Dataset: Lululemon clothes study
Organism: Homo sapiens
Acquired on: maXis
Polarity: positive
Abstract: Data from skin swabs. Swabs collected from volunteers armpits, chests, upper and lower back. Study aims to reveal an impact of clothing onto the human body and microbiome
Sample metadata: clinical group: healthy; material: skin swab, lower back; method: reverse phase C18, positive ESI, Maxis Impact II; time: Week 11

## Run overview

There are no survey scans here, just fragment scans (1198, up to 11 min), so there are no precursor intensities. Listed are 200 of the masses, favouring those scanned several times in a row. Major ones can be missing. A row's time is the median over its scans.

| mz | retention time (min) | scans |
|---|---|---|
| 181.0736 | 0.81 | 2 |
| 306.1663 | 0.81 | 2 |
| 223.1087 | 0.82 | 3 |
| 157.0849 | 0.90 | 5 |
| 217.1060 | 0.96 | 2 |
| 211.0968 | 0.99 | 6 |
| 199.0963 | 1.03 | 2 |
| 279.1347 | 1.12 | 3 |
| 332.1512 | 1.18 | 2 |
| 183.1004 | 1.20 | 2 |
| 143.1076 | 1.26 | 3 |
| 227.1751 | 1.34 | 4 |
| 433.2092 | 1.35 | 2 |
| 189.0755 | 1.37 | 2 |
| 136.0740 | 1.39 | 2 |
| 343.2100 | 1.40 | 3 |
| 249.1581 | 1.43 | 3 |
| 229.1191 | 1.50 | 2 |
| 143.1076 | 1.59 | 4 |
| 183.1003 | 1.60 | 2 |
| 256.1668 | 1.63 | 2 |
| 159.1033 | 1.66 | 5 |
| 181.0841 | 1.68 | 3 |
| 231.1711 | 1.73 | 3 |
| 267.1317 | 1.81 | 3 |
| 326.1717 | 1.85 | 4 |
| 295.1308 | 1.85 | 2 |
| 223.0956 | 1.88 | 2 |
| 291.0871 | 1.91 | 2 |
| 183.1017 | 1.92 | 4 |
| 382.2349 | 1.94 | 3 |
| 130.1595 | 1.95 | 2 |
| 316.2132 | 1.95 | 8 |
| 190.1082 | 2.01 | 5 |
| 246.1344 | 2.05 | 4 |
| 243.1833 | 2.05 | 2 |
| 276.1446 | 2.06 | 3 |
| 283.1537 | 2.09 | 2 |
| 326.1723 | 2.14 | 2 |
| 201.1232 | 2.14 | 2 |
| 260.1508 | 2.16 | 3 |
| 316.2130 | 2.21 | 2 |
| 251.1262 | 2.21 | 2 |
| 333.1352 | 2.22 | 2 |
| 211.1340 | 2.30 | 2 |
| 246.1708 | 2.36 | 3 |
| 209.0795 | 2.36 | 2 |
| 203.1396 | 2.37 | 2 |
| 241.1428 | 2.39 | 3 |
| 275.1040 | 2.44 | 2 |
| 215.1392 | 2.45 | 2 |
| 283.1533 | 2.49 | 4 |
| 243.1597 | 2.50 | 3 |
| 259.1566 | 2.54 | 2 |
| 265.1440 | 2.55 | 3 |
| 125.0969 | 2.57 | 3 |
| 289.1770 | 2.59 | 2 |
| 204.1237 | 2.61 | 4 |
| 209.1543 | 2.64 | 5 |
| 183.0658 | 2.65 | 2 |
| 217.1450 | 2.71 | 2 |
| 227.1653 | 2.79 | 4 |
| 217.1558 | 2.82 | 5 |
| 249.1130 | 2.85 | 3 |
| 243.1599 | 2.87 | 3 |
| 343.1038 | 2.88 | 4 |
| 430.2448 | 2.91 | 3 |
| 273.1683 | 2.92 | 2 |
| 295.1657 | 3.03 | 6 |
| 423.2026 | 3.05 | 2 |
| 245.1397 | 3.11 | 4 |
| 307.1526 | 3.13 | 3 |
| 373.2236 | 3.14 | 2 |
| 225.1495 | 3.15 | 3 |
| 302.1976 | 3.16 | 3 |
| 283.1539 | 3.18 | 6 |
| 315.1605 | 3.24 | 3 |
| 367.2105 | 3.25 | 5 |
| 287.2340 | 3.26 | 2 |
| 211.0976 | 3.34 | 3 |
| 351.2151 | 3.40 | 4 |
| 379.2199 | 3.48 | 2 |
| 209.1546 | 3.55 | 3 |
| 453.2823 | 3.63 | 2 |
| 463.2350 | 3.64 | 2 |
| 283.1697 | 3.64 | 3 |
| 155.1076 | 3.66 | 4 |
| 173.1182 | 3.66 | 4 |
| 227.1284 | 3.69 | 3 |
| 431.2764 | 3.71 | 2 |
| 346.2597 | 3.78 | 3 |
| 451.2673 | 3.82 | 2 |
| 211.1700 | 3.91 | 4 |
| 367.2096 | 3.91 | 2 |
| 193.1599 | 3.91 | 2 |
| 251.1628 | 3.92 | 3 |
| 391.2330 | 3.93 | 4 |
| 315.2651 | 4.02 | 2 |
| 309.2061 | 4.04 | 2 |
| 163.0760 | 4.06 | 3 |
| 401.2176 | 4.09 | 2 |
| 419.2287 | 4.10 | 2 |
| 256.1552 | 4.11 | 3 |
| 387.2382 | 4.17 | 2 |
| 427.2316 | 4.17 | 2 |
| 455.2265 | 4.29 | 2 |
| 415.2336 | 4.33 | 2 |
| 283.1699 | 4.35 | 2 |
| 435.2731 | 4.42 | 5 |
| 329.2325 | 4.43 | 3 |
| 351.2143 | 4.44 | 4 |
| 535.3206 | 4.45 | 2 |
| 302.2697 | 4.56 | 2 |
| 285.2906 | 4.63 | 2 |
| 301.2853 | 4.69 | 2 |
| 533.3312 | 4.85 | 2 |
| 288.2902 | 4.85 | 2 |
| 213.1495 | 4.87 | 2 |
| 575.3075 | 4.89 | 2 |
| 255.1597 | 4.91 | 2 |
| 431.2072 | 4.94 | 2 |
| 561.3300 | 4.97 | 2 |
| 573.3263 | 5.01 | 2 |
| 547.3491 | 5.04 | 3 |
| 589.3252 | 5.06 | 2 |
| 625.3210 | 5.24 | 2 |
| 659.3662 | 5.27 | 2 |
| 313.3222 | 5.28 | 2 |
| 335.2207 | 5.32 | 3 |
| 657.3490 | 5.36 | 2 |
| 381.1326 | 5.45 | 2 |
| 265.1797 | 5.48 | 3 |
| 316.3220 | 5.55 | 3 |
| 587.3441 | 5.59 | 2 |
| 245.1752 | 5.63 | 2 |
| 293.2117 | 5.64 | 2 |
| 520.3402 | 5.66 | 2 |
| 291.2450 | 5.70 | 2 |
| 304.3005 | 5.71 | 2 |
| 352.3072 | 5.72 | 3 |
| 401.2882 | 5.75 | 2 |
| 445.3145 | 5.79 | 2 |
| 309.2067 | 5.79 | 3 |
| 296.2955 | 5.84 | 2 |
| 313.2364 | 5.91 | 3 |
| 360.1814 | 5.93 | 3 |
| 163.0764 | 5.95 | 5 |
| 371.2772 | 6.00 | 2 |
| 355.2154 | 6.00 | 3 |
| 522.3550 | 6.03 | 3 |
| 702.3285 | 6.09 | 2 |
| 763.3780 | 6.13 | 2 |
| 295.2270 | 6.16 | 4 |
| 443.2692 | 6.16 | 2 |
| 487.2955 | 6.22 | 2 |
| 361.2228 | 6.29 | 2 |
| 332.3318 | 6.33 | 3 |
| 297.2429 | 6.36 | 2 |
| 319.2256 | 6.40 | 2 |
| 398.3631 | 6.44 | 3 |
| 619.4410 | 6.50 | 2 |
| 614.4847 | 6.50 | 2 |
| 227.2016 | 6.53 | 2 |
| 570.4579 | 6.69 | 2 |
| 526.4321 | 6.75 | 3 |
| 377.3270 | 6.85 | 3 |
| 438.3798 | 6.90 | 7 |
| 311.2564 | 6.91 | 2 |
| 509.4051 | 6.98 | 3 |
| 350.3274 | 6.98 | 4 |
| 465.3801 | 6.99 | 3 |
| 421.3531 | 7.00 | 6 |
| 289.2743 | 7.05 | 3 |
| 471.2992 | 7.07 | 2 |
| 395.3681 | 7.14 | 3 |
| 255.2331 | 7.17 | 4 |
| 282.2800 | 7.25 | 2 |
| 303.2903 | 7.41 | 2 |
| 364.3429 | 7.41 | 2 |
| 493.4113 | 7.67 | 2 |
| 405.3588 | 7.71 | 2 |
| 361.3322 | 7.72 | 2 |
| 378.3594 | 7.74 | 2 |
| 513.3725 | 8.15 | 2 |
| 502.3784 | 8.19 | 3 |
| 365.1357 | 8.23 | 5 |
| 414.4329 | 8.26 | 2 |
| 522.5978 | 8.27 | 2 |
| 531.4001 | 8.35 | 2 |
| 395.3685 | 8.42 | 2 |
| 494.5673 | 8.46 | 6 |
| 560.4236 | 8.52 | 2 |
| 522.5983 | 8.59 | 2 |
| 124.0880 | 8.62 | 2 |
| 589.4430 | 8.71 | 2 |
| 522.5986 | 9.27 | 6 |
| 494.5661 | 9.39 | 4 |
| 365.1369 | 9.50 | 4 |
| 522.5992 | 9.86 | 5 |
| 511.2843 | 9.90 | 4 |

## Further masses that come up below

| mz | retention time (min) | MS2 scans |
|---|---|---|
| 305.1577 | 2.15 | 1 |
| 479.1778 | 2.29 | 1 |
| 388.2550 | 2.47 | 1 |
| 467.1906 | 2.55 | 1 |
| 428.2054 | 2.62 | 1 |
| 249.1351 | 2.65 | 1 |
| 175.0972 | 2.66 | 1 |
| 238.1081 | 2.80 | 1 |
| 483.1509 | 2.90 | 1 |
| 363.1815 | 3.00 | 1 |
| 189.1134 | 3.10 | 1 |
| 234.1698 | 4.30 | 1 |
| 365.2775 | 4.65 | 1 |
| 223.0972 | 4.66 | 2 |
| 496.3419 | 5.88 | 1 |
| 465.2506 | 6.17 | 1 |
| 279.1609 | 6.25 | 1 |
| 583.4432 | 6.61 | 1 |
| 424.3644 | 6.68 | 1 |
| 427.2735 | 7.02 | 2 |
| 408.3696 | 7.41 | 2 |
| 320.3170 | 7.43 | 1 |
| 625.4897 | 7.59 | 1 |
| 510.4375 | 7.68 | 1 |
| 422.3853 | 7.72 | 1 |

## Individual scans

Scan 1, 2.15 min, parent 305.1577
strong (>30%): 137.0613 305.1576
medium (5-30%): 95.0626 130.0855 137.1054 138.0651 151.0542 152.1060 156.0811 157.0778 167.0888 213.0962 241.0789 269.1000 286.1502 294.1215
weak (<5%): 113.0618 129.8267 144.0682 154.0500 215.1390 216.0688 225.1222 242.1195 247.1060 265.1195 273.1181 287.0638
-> [M+Na]+ of C12H26O7, probably Hexaethylene glycol, OCCOCCOCCOCCOCCOCCO. Another ion of the same compound would help confirm this. Estimated probability 0.79.
Peak formulas, by exact mass:
137.0613 = C8H9O2+
213.0962 = C7H17O7+ loss of C5H9Na
305.1576 = precursor

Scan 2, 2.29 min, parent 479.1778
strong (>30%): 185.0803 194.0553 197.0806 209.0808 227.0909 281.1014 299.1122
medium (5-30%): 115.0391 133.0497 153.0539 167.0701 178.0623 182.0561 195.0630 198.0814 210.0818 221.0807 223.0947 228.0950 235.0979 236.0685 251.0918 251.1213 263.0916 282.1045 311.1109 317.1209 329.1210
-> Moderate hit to Kelampayoside A, COc1cc(OC2OC(COC3OCC(O)(CO)C3O)C(O)C(O)C2O)cc(OC)c1OC; C20H30O13 as [M+H]+. The formula is firmer than the structure. Could also be 2-[(3,4,5-trihydroxyoxan-2-yl)oxymethyl]-6-(3,4,5-trimethoxyphenoxy)oxane-3,4,5-triol (COc1cc(OC2OC(COC3OCC(O)C(O)C3O)C(O)C(O)C2O)cc(OC)c1OC).
Peak formulas, by exact mass:
115.0391 = C5H7O3+
133.0497 = C5H9O4+
153.0539 = C8H9O3+
167.0701 = C9H11O3+
185.0803 = C9H13O4+
195.0630 = C10H11O4+
197.0806 = C10H13O4+
209.0808 = C11H13O4+
221.0807 = C12H13O4+
223.0947 = C12H15O4+
227.0909 = C11H15O5+
251.0918 = C13H15O5+
263.0916 = C14H15O5+
281.1014 = C14H17O6+ loss of C6H14O7
299.1122 = C14H19O7+ loss of C6H12O6
311.1109 = C15H19O7+ loss of C5H12O6

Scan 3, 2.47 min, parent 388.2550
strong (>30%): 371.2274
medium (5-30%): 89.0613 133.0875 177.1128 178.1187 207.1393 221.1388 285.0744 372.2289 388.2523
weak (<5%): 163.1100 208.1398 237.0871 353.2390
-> [M+NH4]+ of C16H34O9, probably Octaethylene glycol, OCCOCCOCCOCCOCCOCCOCCOCCO. A better scan would help confirm this. Estimated probability 0.82.
Peak formulas, by exact mass:
89.0613 = C4H9O2+
133.0875 = C6H13O3+
163.1100 = C11H15O+
177.1128 = C8H17O4+
207.1393 = C13H19O2+
371.2274 = C16H35O9+ loss of NH3
388.2523 = precursor
Possible structures for C16H34O9 [M+NH4]+ (probability):
Octaethylene glycol, OCCOCCOCCOCCOCCOCCOCCOCCO 0.82
other 0.18

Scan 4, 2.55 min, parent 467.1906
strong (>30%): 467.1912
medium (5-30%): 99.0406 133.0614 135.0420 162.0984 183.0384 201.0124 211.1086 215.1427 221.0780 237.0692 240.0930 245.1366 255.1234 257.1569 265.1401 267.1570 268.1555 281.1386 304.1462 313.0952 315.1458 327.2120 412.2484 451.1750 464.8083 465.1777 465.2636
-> Tentatively dihydrophaseic acid 4-O-glucoside, CC(C=CC1(O)C2(C)COC1(C)CC(OC1OC(CO)C(O)C(O)C1O)C2)=CC(=O)O or a related isomer (C21H32O10, [M+Na]+). Another ion of the same compound would help confirm this. Estimated probability 0.53.
Peak formulas, by exact mass:
99.0406 = C3H8NaO2+
133.0614 = C7H10NaO+
135.0420 = C6H8NaO2+
211.1086 = C13H16NaO+
221.0780 = C10H14NaO4+
265.1401 = C13H22NaO4+
313.0952 = C14H17O8+ loss of C7H15NaO2
315.1458 = C15H23O7+ loss of C6H9NaO3
467.1912 = precursor

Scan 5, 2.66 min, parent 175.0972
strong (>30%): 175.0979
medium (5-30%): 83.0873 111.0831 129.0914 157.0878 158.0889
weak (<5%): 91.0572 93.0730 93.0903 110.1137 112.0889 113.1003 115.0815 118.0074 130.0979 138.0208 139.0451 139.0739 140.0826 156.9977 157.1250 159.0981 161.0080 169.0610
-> Tentatively Suberic acid, O=C(O)CCCCCCC(=O)O (C8H14O4, [M+H]+). A better scan would help confirm this. Estimated probability 0.56.
Peak formulas, by exact mass:
83.0873 = C6H11+ loss of C2H4O4
129.0914 = C7H13O2+ loss of CH2O2
139.0739 = C8H11O2+ loss of 2 H2O
157.0878 = C8H13O3+ loss of H2O
175.0979 = precursor
Possible structures for C8H14O4 [M+H]+ (probability):
Suberic acid, O=C(O)CCCCCCC(=O)O 0.56
other 0.44

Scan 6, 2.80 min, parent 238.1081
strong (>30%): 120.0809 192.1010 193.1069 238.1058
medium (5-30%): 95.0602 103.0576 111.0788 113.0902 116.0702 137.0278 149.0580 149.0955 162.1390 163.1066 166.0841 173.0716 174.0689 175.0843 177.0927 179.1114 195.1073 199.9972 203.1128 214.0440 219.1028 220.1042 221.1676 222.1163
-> [M+H]+ of C12H15NO4; probably N-lactoyl-phenylalanine, CC(O)C(=O)NC(Cc1ccccc1)C(=O)O or a near isomer. Estimated probability 0.74.
Peak formulas, by exact mass:
111.0788 = C7H11O+ loss of C5H5NO3
116.0702 = C5H10NO2+ loss of C7H6O2
120.0809 = C8H10N+ loss of C4H6O4
149.0580 = C9H9O2+ loss of C3H7NO2
149.0955 = C10H13O+ loss of C2H3NO3
177.0927 = C11H13O2+ loss of CH3NO2
192.1010 = C11H14NO2+ loss of CH2O2
238.1058 = precursor
Possible structures for C12H15NO4 [M+H]+ (probability):
N-lactoyl-phenylalanine, CC(O)C(=O)NC(Cc1ccccc1)C(=O)O 0.43
2-[(2-methoxyacetyl)amino]-3-phenylpropanoic acid, COCC(=O)NC(Cc1ccccc1)C(=O)O 0.06
other 0.51

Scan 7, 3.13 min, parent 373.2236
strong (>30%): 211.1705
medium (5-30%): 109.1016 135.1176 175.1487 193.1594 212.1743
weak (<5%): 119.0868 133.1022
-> Tentatively CC1=C(CCC(C)OC2OC(CO)C(O)C(O)C2O)C(C)(C)CC(=O)C1 or a related isomer (C19H32O7, [M+H]+). Estimated probability 0.56.
Peak formulas, by exact mass:
109.1016 = C8H13+
119.0868 = C9H11+
133.1022 = C10H13+
135.1176 = C10H15+
175.1487 = C13H19+ loss of C6H14O7
193.1594 = C13H21O+ loss of C6H12O6
211.1705 = C13H23O2+ loss of C6H10O5

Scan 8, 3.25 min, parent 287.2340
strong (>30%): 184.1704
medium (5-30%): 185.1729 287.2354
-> [M+H]+ of C15H30N2O3, probably carboxymethyl-dimethyl-[3-(octanoylamino)propyl]azanium, CCCCCCCC(=O)NCCC[N+](C)(C)CC(=O)[O-]. A better scan would help confirm this. Estimated probability 0.71.
Peak formulas, by exact mass:
184.1704 = C11H22NO+ loss of C4H9NO2
287.2354 = precursor
Possible structures for C15H30N2O3 [M+H]+ (probability):
carboxymethyl-dimethyl-[3-(octanoylamino)propyl]azanium, CCCCCCCC(=O)NCCC[N+](C)(C)CC(=O)[O-] 0.71
other 0.29

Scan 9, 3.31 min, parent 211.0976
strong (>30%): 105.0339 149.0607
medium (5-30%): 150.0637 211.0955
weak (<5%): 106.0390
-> [M+H]+ of C11H14O4, probably 2-(2-Hydroxyethoxy)ethyl benzoate, O=C(OCCOCCO)c1ccccc1. A better scan would help confirm this. Estimated probability 0.76.
Peak formulas, by exact mass:
105.0339 = C7H5O+ benzoyl
149.0607 = C9H9O2+ loss of C2H6O2
211.0955 = precursor
Possible structures for C11H14O4 [M+H]+ (probability):
2-(2-Hydroxyethoxy)ethyl benzoate, O=C(OCCOCCO)c1ccccc1 0.76
other 0.24

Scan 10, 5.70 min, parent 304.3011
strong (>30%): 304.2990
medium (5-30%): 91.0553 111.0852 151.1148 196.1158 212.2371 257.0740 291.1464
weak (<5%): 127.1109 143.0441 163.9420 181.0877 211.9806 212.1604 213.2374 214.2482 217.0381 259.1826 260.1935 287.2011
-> [M]+ of C21H38N; probably Benzododecinium, CCCCCCCCCCCC[N+](C)(C)Cc1ccccc1 or a near isomer.

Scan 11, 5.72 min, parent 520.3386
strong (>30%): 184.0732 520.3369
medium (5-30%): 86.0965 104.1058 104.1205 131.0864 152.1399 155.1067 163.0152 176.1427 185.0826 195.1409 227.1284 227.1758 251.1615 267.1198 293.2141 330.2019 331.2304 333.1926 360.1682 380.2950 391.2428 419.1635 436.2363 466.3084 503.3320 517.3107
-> LPC 18:2, C26H50NO7P, [M+H]+; lysophosphatidylcholine by its class-specific fragments.
Peak formulas, by exact mass:
86.0965 = C5H12N+
104.1058 = C5H14NO+
131.0864 = C10H11+
155.1067 = C9H15O2+
163.0152 = C5H8O4P+
176.1427 = C12H18N+
184.0732 = C5H15NO4P+
185.0826 = C9H13O4+
227.1284 = C12H19O4+
251.1615 = C15H23O3+
293.2141 = C18H29O3+
330.2019 = C13H33NO6P+ loss of C13H18O
380.2950 = C19H43NO4P+ loss of C7H8O3
391.2428 = C23H36O3P+
466.3084 = C26H45NO4P+ loss of 3 H2O
520.3369 = precursor

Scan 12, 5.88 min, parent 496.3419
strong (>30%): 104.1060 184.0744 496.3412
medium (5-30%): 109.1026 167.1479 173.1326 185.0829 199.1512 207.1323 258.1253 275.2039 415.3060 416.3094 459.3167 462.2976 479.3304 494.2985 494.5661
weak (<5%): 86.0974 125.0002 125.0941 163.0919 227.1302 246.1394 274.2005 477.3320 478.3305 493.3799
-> Level 3: LPC 16:0 | C24H50NO7P | [M+H]+. Branching and the place of the chain on the backbone are not determined.
Peak formulas, by exact mass:
86.0974 = C5H12N+
104.1060 = C5H14NO+
109.1026 = C8H13+
125.0002 = C2H6O4P+
173.1326 = C13H17+
274.2005 = C14H28NO4+
462.2976 = C23H45NO6P+
478.3305 = C24H49NO6P+ loss of H2O
496.3412 = precursor

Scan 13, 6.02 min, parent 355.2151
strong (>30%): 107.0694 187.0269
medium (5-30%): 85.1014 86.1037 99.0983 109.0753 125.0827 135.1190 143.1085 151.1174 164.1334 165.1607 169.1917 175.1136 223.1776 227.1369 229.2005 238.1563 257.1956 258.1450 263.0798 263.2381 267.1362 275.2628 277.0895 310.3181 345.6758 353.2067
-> [M+H]+ of C16H34O6S; probably 2-(2-dodecoxyethoxy)ethyl hydrogen sulfate, CCCCCCCCCCCCOCCOCCOS(=O)(=O)O or a near isomer. A better scan would help confirm this. Estimated probability 0.70.
Peak formulas, by exact mass:
85.1014 = C6H13+
107.0694 = C4H11O3+
143.1085 = C8H15O2+
187.0269 = C4H11O6S+ loss of C12H24
229.2005 = C14H29S+ loss of C2H6O6
257.1956 = C15H29OS+

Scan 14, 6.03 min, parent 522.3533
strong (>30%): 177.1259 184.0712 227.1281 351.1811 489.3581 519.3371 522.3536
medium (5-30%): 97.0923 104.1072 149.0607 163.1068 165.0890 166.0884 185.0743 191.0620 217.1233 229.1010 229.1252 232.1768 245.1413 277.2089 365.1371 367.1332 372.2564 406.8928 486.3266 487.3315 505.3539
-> [M+H]+ of LPC 18:1, C26H52NO7P (rule-based lipid annotation).
Peak formulas, by exact mass:
104.1072 = C5H14NO+
149.0607 = C9H9O2+
177.1259 = C12H17O+
217.1233 = C14H17O2+
227.1281 = C12H19O4+
229.1252 = C15H17O2+
372.2564 = C23H34NO3+
522.3536 = precursor

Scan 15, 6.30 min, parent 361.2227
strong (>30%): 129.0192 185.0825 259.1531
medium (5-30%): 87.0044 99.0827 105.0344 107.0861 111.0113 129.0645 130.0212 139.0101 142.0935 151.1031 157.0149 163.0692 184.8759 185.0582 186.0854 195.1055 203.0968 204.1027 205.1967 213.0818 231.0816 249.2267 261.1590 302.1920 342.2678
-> Tentatively Tributyl citrate, CCCCOC(=O)CC(O)(CC(=O)OCCCC)C(=O)OCCCC (C18H32O7, [M+H]+). Estimated probability 0.56. Likely class: Carboxylic acids and derivatives.
Peak formulas, by exact mass:
105.0344 = C7H5O+
107.0861 = C8H11+
129.0192 = C5H5O4+
157.0149 = C6H5O5+
185.0582 = C12H9O2+
185.0825 = C9H13O4+ loss of C9H20O3
205.1967 = C15H25+ loss of C3H8O7
259.1531 = C13H23O5+ loss of C5H10O2
Possible structures for C18H32O7 [M+H]+ (probability):
Tributyl citrate, CCCCOC(=O)CC(O)(CC(=O)OCCCC)C(=O)OCCCC 0.56
CCCCOC(=O)CC(O)(CC(=O)OCC(C)C)C(=O)OCCCC 0.20
tris(2-methylpropyl) 2-hydroxypropane-1,2,3-tricarboxylate, CC(C)COC(=O)CC(O)(CC(=O)OCC(C)C)C(=O)OCC(C)C 0.09
other 0.15

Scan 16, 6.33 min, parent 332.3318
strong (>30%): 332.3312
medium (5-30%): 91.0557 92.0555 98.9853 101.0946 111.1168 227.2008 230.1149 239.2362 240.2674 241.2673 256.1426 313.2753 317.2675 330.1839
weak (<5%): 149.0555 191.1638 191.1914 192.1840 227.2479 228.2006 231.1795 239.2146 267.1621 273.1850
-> [M]+ of C23H42N; probably Benzyl-dimethyl-tetradecylammonium, CCCCCCCCCCCCCC[N+](C)(C)Cc1ccccc1 or a near isomer.

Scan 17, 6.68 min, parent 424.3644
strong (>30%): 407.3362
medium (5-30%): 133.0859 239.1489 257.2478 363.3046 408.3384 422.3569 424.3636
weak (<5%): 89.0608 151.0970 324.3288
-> [M+NH4]+ of C22H46O6; probably Laureth-5, CCCCCCCCCCCCOCCOCCOCCOCCOCCO or a near isomer. Estimated probability 0.80.
Peak formulas, by exact mass:
151.0970 = C6H15O4+
239.1489 = C10H23O6+ loss of C12H27N
324.3288 = C21H42NO+
407.3362 = C22H47O6+ loss of NH3
424.3636 = precursor

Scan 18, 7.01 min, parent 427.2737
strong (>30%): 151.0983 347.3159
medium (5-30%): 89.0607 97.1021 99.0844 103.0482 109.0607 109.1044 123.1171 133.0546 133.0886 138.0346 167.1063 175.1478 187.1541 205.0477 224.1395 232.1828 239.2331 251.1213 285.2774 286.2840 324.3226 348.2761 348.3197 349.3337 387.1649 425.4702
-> [M+H]+ of C20H42O7S; probably 2-[2-(2-tetradecoxyethoxy)ethoxy]ethyl hydrogen sulfate, CCCCCCCCCCCCCCOCCOCCOCCOS(=O)(=O)O or a near isomer. Estimated probability 0.71.
Peak formulas, by exact mass:
89.0607 = C4H9O2+
97.1021 = C7H13+
123.1171 = C9H15+
151.0983 = C6H15O4+
167.1063 = C10H15O2+
175.1478 = C13H19+
285.2774 = C18H37O2+ loss of C2H6O5S
347.3159 = C20H43O4+ loss of SO3

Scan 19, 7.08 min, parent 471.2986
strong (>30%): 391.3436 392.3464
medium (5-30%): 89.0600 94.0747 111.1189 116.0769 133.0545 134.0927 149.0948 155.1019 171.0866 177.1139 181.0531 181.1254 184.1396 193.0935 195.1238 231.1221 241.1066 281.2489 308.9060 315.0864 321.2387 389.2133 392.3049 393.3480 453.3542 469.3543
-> Tentatively CCCCCCCCCCCCCCOCCOCCOCCOCCOS(=O)(=O)O or a related isomer (C22H46O8S, [M+H]+). A better scan would help confirm this. Estimated probability 0.65.
Peak formulas, by exact mass:
89.0600 = C4H9O2+
149.0948 = C10H13O+
177.1139 = C8H17O4+
181.0531 = C6H13O4S+
195.1238 = C8H19O5+
391.3436 = C22H47O5+ loss of SO3

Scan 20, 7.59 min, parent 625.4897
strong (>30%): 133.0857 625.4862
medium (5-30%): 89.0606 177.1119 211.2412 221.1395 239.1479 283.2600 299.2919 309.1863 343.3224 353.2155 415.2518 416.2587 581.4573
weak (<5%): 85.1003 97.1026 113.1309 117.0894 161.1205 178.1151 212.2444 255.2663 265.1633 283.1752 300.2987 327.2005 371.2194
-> Tentatively CCCCCCCCCCCCCCCOCCOCCOCCOCCOCCOCCOCCOCCOCCO or a related isomer (C33H68O10, [M+H]+). Estimated probability 0.50.
Peak formulas, by exact mass:
85.1003 = C6H13+
89.0606 = C4H9O2+
97.1026 = C7H13+
113.1309 = C8H17+
117.0894 = C6H13O2+
133.0857 = C6H13O3+
177.1119 = C8H17O4+
211.2412 = C15H31+
221.1395 = C10H21O5+
239.1479 = C10H23O6+
255.2663 = C17H35O+
265.1633 = C12H25O6+
283.1752 = C12H27O7+
283.2600 = C18H35O2+
299.2919 = C19H39O2+
327.2005 = C14H31O8+
343.3224 = C21H43O3+
353.2155 = C16H33O8+
415.2518 = C18H39O10+
581.4573 = C31H65O9+ loss of C2H4O
625.4862 = precursor
Possible structures for C33H68O10 [M+H]+ (probability):
CCCCCCCCCCCCCCCOCCOCCOCCOCCOCCOCCOCCOCCOCCO 0.34
other 0.66

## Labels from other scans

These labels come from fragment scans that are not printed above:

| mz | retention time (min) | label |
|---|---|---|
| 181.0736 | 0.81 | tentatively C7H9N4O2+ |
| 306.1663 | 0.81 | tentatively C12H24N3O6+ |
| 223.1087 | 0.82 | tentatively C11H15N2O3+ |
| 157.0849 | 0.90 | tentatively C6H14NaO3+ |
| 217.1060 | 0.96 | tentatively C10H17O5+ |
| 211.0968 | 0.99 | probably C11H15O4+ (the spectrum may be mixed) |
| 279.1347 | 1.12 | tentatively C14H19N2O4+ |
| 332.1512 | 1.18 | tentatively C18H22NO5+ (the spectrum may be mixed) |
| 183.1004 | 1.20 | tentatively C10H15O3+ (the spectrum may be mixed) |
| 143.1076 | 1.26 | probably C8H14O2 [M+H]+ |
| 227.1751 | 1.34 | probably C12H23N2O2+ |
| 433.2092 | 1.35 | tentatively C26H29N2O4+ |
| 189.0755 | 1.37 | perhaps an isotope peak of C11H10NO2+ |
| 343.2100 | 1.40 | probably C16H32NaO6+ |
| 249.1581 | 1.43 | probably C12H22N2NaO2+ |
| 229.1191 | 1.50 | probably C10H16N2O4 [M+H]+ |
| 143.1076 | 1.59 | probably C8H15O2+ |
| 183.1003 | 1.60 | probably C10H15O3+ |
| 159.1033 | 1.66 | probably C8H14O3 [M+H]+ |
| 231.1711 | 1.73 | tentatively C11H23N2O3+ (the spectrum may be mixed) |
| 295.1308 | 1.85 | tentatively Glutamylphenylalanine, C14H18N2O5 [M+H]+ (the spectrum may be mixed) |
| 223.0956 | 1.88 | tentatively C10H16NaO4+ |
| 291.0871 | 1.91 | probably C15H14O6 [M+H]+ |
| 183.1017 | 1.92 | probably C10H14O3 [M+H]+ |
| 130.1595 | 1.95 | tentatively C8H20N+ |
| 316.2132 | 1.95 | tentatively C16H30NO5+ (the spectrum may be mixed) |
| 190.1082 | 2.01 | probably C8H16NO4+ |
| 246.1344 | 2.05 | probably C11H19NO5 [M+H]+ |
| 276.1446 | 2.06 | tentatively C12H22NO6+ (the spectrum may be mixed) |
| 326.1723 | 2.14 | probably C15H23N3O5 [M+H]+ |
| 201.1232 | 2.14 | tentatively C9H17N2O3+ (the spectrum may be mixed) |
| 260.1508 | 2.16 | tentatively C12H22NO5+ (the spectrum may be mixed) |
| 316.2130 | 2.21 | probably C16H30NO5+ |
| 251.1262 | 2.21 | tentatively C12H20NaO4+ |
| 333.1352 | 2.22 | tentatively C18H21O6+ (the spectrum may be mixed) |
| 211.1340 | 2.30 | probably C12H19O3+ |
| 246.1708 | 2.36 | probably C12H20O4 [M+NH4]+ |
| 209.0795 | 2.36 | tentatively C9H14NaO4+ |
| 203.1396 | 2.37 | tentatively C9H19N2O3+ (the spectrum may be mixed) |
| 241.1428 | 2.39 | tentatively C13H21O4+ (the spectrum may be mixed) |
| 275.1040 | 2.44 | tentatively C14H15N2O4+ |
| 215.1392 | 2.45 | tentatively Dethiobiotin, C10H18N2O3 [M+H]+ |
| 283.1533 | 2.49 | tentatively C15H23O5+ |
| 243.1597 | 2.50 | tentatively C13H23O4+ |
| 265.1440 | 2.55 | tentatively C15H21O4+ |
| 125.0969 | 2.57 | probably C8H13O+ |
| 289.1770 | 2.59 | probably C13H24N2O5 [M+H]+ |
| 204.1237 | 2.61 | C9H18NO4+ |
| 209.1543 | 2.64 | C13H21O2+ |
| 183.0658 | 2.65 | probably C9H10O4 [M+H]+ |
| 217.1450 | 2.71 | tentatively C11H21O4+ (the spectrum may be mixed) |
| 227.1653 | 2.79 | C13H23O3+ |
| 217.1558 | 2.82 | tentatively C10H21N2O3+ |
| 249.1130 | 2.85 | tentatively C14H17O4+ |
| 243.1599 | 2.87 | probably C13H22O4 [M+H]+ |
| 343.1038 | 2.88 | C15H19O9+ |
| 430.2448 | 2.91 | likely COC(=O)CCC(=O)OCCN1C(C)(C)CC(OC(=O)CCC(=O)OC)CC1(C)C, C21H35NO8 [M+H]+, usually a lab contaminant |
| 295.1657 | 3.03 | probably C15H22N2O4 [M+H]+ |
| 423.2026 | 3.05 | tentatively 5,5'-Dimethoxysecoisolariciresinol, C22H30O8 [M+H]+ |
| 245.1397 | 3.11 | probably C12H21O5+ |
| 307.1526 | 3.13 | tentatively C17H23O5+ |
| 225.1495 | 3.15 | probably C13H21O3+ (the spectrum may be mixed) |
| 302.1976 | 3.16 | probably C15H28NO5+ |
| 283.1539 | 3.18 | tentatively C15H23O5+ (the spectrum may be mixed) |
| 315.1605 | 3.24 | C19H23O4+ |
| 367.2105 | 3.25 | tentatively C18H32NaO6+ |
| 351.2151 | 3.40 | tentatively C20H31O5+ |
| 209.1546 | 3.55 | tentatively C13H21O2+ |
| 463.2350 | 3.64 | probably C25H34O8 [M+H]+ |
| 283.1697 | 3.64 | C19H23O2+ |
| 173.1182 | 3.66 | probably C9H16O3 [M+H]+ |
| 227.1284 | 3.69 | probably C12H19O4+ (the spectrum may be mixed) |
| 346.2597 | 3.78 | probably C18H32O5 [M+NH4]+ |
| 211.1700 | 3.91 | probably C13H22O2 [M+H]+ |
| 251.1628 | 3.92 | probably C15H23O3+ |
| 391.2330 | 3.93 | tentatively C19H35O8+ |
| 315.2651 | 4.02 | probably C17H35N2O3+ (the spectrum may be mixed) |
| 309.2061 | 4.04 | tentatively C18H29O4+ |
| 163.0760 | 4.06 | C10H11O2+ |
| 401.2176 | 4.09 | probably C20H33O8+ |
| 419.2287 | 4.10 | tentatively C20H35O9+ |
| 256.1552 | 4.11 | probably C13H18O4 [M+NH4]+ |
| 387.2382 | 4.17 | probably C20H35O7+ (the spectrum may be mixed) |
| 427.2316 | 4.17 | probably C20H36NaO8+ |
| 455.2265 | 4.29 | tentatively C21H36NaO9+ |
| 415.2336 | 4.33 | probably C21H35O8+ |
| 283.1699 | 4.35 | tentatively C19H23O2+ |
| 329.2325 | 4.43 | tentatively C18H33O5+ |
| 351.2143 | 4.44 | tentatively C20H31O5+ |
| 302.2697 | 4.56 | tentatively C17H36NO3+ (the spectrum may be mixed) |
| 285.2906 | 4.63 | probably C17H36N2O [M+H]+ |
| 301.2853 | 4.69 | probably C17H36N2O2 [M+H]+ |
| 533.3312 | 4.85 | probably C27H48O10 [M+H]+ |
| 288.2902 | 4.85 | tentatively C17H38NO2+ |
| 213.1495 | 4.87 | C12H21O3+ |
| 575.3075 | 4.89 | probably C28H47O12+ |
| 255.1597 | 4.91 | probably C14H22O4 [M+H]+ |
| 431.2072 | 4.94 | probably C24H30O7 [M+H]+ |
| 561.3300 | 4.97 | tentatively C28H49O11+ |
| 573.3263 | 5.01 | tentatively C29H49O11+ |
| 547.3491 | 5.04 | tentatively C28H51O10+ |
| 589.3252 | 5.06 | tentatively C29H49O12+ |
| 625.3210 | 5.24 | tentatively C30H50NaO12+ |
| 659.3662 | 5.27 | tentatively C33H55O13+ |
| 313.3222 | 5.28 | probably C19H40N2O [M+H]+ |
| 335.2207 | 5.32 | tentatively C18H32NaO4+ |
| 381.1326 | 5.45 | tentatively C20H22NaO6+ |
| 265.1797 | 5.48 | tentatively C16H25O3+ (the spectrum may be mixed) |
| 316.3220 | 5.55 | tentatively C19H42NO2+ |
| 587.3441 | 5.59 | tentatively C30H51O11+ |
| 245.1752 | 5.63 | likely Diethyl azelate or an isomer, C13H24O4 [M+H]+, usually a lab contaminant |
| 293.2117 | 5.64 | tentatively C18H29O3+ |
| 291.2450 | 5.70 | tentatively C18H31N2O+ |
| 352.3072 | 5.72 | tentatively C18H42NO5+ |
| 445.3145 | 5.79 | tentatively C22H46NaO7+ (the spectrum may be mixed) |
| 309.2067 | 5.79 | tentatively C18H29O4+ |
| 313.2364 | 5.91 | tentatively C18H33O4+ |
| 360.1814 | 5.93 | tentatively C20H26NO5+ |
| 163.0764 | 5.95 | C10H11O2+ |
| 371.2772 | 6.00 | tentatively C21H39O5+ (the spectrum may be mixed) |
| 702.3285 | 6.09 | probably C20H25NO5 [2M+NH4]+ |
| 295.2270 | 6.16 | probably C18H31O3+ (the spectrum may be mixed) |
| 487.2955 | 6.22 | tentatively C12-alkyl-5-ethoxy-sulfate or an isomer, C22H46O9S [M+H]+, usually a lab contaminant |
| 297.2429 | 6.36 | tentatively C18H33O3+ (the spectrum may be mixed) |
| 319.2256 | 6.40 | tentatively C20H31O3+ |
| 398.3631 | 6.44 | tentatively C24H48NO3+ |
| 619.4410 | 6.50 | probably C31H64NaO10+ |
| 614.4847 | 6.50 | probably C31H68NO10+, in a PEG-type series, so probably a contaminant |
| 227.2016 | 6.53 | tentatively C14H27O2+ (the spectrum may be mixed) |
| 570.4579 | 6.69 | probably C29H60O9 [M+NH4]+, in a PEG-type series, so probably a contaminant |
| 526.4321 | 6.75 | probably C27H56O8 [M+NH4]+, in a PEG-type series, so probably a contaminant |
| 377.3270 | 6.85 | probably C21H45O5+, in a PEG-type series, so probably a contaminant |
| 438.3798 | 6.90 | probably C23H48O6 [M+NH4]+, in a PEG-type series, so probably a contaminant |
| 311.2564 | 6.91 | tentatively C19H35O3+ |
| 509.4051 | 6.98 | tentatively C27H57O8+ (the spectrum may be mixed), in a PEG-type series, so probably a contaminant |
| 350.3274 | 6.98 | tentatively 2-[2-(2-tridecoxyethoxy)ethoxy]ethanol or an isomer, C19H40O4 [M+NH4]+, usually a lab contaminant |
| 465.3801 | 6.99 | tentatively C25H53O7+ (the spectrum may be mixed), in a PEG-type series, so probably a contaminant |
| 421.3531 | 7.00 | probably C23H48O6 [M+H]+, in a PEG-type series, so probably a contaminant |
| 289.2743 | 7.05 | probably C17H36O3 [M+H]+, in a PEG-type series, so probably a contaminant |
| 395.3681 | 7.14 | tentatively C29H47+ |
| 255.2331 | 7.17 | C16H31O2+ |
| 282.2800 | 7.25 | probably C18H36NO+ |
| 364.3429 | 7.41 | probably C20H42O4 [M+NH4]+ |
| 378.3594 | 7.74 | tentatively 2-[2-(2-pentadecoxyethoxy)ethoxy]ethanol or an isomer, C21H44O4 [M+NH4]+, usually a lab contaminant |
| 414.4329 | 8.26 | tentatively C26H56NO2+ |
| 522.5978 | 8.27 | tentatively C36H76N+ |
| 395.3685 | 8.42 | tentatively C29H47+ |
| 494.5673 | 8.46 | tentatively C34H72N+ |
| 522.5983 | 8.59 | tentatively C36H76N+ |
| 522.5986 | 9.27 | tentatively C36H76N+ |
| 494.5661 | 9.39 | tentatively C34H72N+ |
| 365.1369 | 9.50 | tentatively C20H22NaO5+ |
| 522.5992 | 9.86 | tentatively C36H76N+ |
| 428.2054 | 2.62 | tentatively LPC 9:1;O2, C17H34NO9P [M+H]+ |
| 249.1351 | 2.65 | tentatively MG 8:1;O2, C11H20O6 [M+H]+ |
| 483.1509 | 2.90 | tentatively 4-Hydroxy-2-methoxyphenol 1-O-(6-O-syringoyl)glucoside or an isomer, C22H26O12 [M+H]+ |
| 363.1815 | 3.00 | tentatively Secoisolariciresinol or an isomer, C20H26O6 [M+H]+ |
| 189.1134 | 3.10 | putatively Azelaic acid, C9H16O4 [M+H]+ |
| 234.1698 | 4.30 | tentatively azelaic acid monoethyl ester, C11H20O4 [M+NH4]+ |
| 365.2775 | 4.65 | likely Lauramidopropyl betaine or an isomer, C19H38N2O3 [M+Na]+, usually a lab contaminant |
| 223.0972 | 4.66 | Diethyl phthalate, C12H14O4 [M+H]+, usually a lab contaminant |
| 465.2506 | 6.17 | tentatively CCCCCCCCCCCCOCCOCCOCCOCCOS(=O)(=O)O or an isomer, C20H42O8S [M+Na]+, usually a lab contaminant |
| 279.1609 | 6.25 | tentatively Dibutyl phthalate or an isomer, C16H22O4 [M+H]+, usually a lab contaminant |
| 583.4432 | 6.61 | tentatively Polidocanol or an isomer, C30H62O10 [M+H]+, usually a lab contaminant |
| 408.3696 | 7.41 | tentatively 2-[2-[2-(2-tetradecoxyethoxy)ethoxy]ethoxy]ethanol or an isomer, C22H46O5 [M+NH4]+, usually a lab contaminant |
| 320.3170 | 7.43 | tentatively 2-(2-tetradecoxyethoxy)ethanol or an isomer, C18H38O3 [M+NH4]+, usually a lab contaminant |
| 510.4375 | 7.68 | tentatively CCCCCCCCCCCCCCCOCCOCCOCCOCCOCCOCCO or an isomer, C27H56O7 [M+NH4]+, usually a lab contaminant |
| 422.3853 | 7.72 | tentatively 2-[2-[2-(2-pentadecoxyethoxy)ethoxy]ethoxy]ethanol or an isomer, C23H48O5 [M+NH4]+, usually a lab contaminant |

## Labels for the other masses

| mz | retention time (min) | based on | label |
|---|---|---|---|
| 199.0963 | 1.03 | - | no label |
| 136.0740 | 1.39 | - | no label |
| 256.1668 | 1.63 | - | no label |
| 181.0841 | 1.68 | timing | probably [M+Na]+ of the molecule that gives 159.1033 (C8H14O3) |
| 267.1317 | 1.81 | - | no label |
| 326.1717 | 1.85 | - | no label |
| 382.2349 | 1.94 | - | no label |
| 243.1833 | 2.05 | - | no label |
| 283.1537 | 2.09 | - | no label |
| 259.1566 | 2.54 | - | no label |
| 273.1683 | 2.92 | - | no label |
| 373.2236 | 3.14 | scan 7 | tentatively CC1=C(CCC(C)OC2OC(CO)C(O)C(O)C2O)C(C)(C)CC(=O)C1 or an isomer, C19H32O7 [M+H]+ |
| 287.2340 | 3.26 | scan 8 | likely carboxymethyl-dimethyl-[3-(octanoylamino)propyl]azanium, C15H30N2O3 [M+H]+, usually a lab contaminant |
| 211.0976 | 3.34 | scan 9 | likely 2-(2-Hydroxyethoxy)ethyl benzoate, C11H14O4 [M+H]+, usually a lab contaminant |
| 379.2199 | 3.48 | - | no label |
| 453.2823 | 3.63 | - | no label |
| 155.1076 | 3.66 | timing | probably [M+H-H2O]+ of the molecule that gives 173.1182 (C9H16O3) |
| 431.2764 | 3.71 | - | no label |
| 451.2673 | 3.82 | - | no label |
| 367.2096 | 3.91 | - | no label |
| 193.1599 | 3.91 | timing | probably [M+H-H2O]+ of the molecule that gives 211.1700 (C13H22O2) |
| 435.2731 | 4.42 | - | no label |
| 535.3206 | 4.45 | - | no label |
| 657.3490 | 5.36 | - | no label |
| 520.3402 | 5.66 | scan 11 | LPC 18:2, C26H50NO7P [M+H]+ |
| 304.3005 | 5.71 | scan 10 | likely Benzododecinium or an isomer, C21H38N [M]+, usually a lab contaminant |
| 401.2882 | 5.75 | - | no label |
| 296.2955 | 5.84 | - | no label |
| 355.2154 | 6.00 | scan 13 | likely 2-(2-dodecoxyethoxy)ethyl hydrogen sulfate or an isomer, C16H34O6S [M+H]+, usually a lab contaminant |
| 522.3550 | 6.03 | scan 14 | LPC 18:1, C26H52NO7P [M+H]+ |
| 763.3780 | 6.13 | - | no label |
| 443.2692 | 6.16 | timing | probably [M+H]+ of the molecule that gives 465.2506 (tentatively CCCCCCCCCCCCOCCOCCOCCOCCOS(=O)(=O)O or an isomer), usually a lab contaminant |
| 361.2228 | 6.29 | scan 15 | tentatively Tributyl citrate, C18H32O7 [M+H]+, usually a lab contaminant |
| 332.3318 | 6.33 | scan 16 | likely Benzyl-dimethyl-tetradecylammonium or an isomer, C23H42N [M]+, usually a lab contaminant |
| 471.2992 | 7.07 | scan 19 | tentatively CCCCCCCCCCCCCCOCCOCCOCCOCCOS(=O)(=O)O or an isomer, C22H46O8S [M+H]+, usually a lab contaminant |
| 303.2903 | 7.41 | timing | probably [M+H]+ of the molecule that gives 320.3170 (tentatively 2-(2-tetradecoxyethoxy)ethanol or an isomer), usually a lab contaminant |
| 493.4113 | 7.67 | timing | probably [M+H]+ of the molecule that gives 510.4375 (tentatively CCCCCCCCCCCCCCCOCCOCCOCCOCCOCCOCCO or an isomer), usually a lab contaminant |
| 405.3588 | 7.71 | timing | probably [M+H]+ of the molecule that gives 422.3853 (C23H48O5), usually a lab contaminant |
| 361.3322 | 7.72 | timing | probably [M+H]+ of the molecule that gives 378.3594 (tentatively 2-[2-(2-pentadecoxyethoxy)ethoxy]ethanol or an isomer), usually a lab contaminant |
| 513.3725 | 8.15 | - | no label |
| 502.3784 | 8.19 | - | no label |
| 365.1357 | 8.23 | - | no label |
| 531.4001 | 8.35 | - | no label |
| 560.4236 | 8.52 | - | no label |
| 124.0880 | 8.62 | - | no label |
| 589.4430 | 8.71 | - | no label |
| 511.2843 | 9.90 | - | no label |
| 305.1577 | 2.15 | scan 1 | likely Hexaethylene glycol, C12H26O7 [M+Na]+, usually a lab contaminant |
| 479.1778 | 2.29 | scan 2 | tentatively Kelampayoside A or an isomer, C20H30O13 [M+H]+ |
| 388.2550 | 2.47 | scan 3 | likely Octaethylene glycol, C16H34O9 [M+NH4]+, usually a lab contaminant |
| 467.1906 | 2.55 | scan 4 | tentatively dihydrophaseic acid 4-O-glucoside or an isomer, C21H32O10 [M+Na]+ |
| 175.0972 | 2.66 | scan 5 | tentatively Suberic acid, C8H14O4 [M+H]+ |
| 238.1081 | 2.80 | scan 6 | likely N-lactoyl-phenylalanine or an isomer, C12H15NO4 [M+H]+ |
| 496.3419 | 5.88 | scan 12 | LPC 16:0, C24H50NO7P [M+H]+ |
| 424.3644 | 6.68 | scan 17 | likely Laureth-5 or an isomer, C22H46O6 [M+NH4]+, usually a lab contaminant |
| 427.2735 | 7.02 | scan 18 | likely 2-[2-(2-tetradecoxyethoxy)ethoxy]ethyl hydrogen sulfate or an isomer, C20H42O7S [M+H]+, usually a lab contaminant |
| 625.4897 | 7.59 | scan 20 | tentatively CCCCCCCCCCCCCCCOCCOCCOCCOCCOCCOCCOCCOCCOCCO or an isomer, C33H68O10 [M+H]+, usually a lab contaminant |

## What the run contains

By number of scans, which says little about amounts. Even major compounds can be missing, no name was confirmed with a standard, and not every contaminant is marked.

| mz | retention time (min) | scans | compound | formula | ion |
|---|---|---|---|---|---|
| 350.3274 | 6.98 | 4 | tentatively 2-[2-(2-tridecoxyethoxy)ethoxy]ethanol or an isomer, usually a lab contaminant | C19H40O4 | [M+NH4]+ |
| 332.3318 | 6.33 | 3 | likely Benzyl-dimethyl-tetradecylammonium or an isomer, usually a lab contaminant | C23H42N | [M]+ |
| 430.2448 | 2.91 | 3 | likely COC(=O)CCC(=O)OCCN1C(C)(C)CC(OC(=O)CCC(=O)OC)CC1(C)C, usually a lab contaminant | C21H35NO8 | [M+H]+ |
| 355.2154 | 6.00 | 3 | likely 2-(2-dodecoxyethoxy)ethyl hydrogen sulfate or an isomer, usually a lab contaminant | C16H34O6S | [M+H]+ |
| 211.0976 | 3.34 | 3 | likely 2-(2-Hydroxyethoxy)ethyl benzoate, usually a lab contaminant | C11H14O4 | [M+H]+ |
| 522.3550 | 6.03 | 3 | LPC 18:1 | C26H52NO7P | [M+H]+ |
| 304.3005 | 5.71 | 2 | likely Benzododecinium or an isomer, usually a lab contaminant | C21H38N | [M]+ |
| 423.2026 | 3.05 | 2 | tentatively 5,5'-Dimethoxysecoisolariciresinol | C22H30O8 | [M+H]+ |
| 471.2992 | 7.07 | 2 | tentatively CCCCCCCCCCCCCCOCCOCCOCCOCCOS(=O)(=O)O or an isomer, usually a lab contaminant | C22H46O8S | [M+H]+ |
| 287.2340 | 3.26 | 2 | likely carboxymethyl-dimethyl-[3-(octanoylamino)propyl]azanium, usually a lab contaminant | C15H30N2O3 | [M+H]+ |
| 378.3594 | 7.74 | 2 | tentatively 2-[2-(2-pentadecoxyethoxy)ethoxy]ethanol or an isomer, usually a lab contaminant | C21H44O4 | [M+NH4]+ |
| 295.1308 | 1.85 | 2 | tentatively Glutamylphenylalanine (the spectrum may be mixed) | C14H18N2O5 | [M+H]+ |
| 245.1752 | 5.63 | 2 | likely Diethyl azelate or an isomer, usually a lab contaminant | C13H24O4 | [M+H]+ |
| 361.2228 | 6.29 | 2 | tentatively Tributyl citrate, usually a lab contaminant | C18H32O7 | [M+H]+ |
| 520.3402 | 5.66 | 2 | LPC 18:2 | C26H50NO7P | [M+H]+ |
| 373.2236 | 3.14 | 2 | tentatively CC1=C(CCC(C)OC2OC(CO)C(O)C(O)C2O)C(C)(C)CC(=O)C1 or an isomer | C19H32O7 | [M+H]+ |
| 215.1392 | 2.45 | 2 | tentatively Dethiobiotin | C10H18N2O3 | [M+H]+ |
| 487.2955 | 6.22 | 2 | tentatively C12-alkyl-5-ethoxy-sulfate or an isomer, usually a lab contaminant | C22H46O9S | [M+H]+ |
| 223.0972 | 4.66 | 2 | Diethyl phthalate, usually a lab contaminant | C12H14O4 | [M+H]+ |
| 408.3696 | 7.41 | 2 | tentatively 2-[2-[2-(2-tetradecoxyethoxy)ethoxy]ethoxy]ethanol or an isomer, usually a lab contaminant | C22H46O5 | [M+NH4]+ |
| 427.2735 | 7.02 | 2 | likely 2-[2-(2-tetradecoxyethoxy)ethoxy]ethyl hydrogen sulfate or an isomer, usually a lab contaminant | C20H42O7S | [M+H]+ |
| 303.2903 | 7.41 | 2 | tentatively 2-(2-tetradecoxyethoxy)ethanol or an isomer, usually a lab contaminant | C18H38O3 | probably [M+H]+ |
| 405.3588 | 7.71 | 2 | tentatively 2-[2-[2-(2-pentadecoxyethoxy)ethoxy]ethoxy]ethanol or an isomer, usually a lab contaminant | C23H48O5 | probably [M+H]+ |
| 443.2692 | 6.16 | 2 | tentatively CCCCCCCCCCCCOCCOCCOCCOCCOS(=O)(=O)O or an isomer, usually a lab contaminant | C20H42O8S | probably [M+H]+ |
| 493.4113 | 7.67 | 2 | tentatively CCCCCCCCCCCCCCCOCCOCCOCCOCCOCCOCCO or an isomer, usually a lab contaminant | C27H56O7 | probably [M+H]+ |
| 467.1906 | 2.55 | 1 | tentatively dihydrophaseic acid 4-O-glucoside or an isomer | C21H32O10 | [M+Na]+ |
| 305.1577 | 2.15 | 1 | likely Hexaethylene glycol, usually a lab contaminant | C12H26O7 | [M+Na]+ |
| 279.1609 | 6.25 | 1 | tentatively Dibutyl phthalate or an isomer, usually a lab contaminant | C16H22O4 | [M+H]+ |
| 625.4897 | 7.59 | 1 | tentatively CCCCCCCCCCCCCCCOCCOCCOCCOCCOCCOCCOCCOCCOCCO or an isomer, usually a lab contaminant | C33H68O10 | [M+H]+ |
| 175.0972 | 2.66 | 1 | tentatively Suberic acid | C8H14O4 | [M+H]+ |
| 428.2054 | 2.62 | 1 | tentatively LPC 9:1;O2 | C17H34NO9P | [M+H]+ |
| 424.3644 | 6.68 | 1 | likely Laureth-5 or an isomer, usually a lab contaminant | C22H46O6 | [M+NH4]+ |
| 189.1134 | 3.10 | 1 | putatively Azelaic acid | C9H16O4 | [M+H]+ |
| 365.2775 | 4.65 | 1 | likely Lauramidopropyl betaine or an isomer, usually a lab contaminant | C19H38N2O3 | [M+Na]+ |
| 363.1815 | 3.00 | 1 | tentatively Secoisolariciresinol or an isomer | C20H26O6 | [M+H]+ |
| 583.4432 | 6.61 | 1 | tentatively Polidocanol or an isomer, usually a lab contaminant | C30H62O10 | [M+H]+ |
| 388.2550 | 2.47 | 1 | likely Octaethylene glycol, usually a lab contaminant | C16H34O9 | [M+NH4]+ |
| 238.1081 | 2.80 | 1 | likely N-lactoyl-phenylalanine or an isomer | C12H15NO4 | [M+H]+ |
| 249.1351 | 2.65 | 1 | tentatively MG 8:1;O2 | C11H20O6 | [M+H]+ |
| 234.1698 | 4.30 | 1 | tentatively azelaic acid monoethyl ester | C11H20O4 | [M+NH4]+ |
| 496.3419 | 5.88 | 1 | LPC 16:0 | C24H50NO7P | [M+H]+ |
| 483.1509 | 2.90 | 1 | tentatively 4-Hydroxy-2-methoxyphenol 1-O-(6-O-syringoyl)glucoside or an isomer | C22H26O12 | [M+H]+ |
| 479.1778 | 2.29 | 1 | tentatively Kelampayoside A or an isomer | C20H30O13 | [M+H]+ |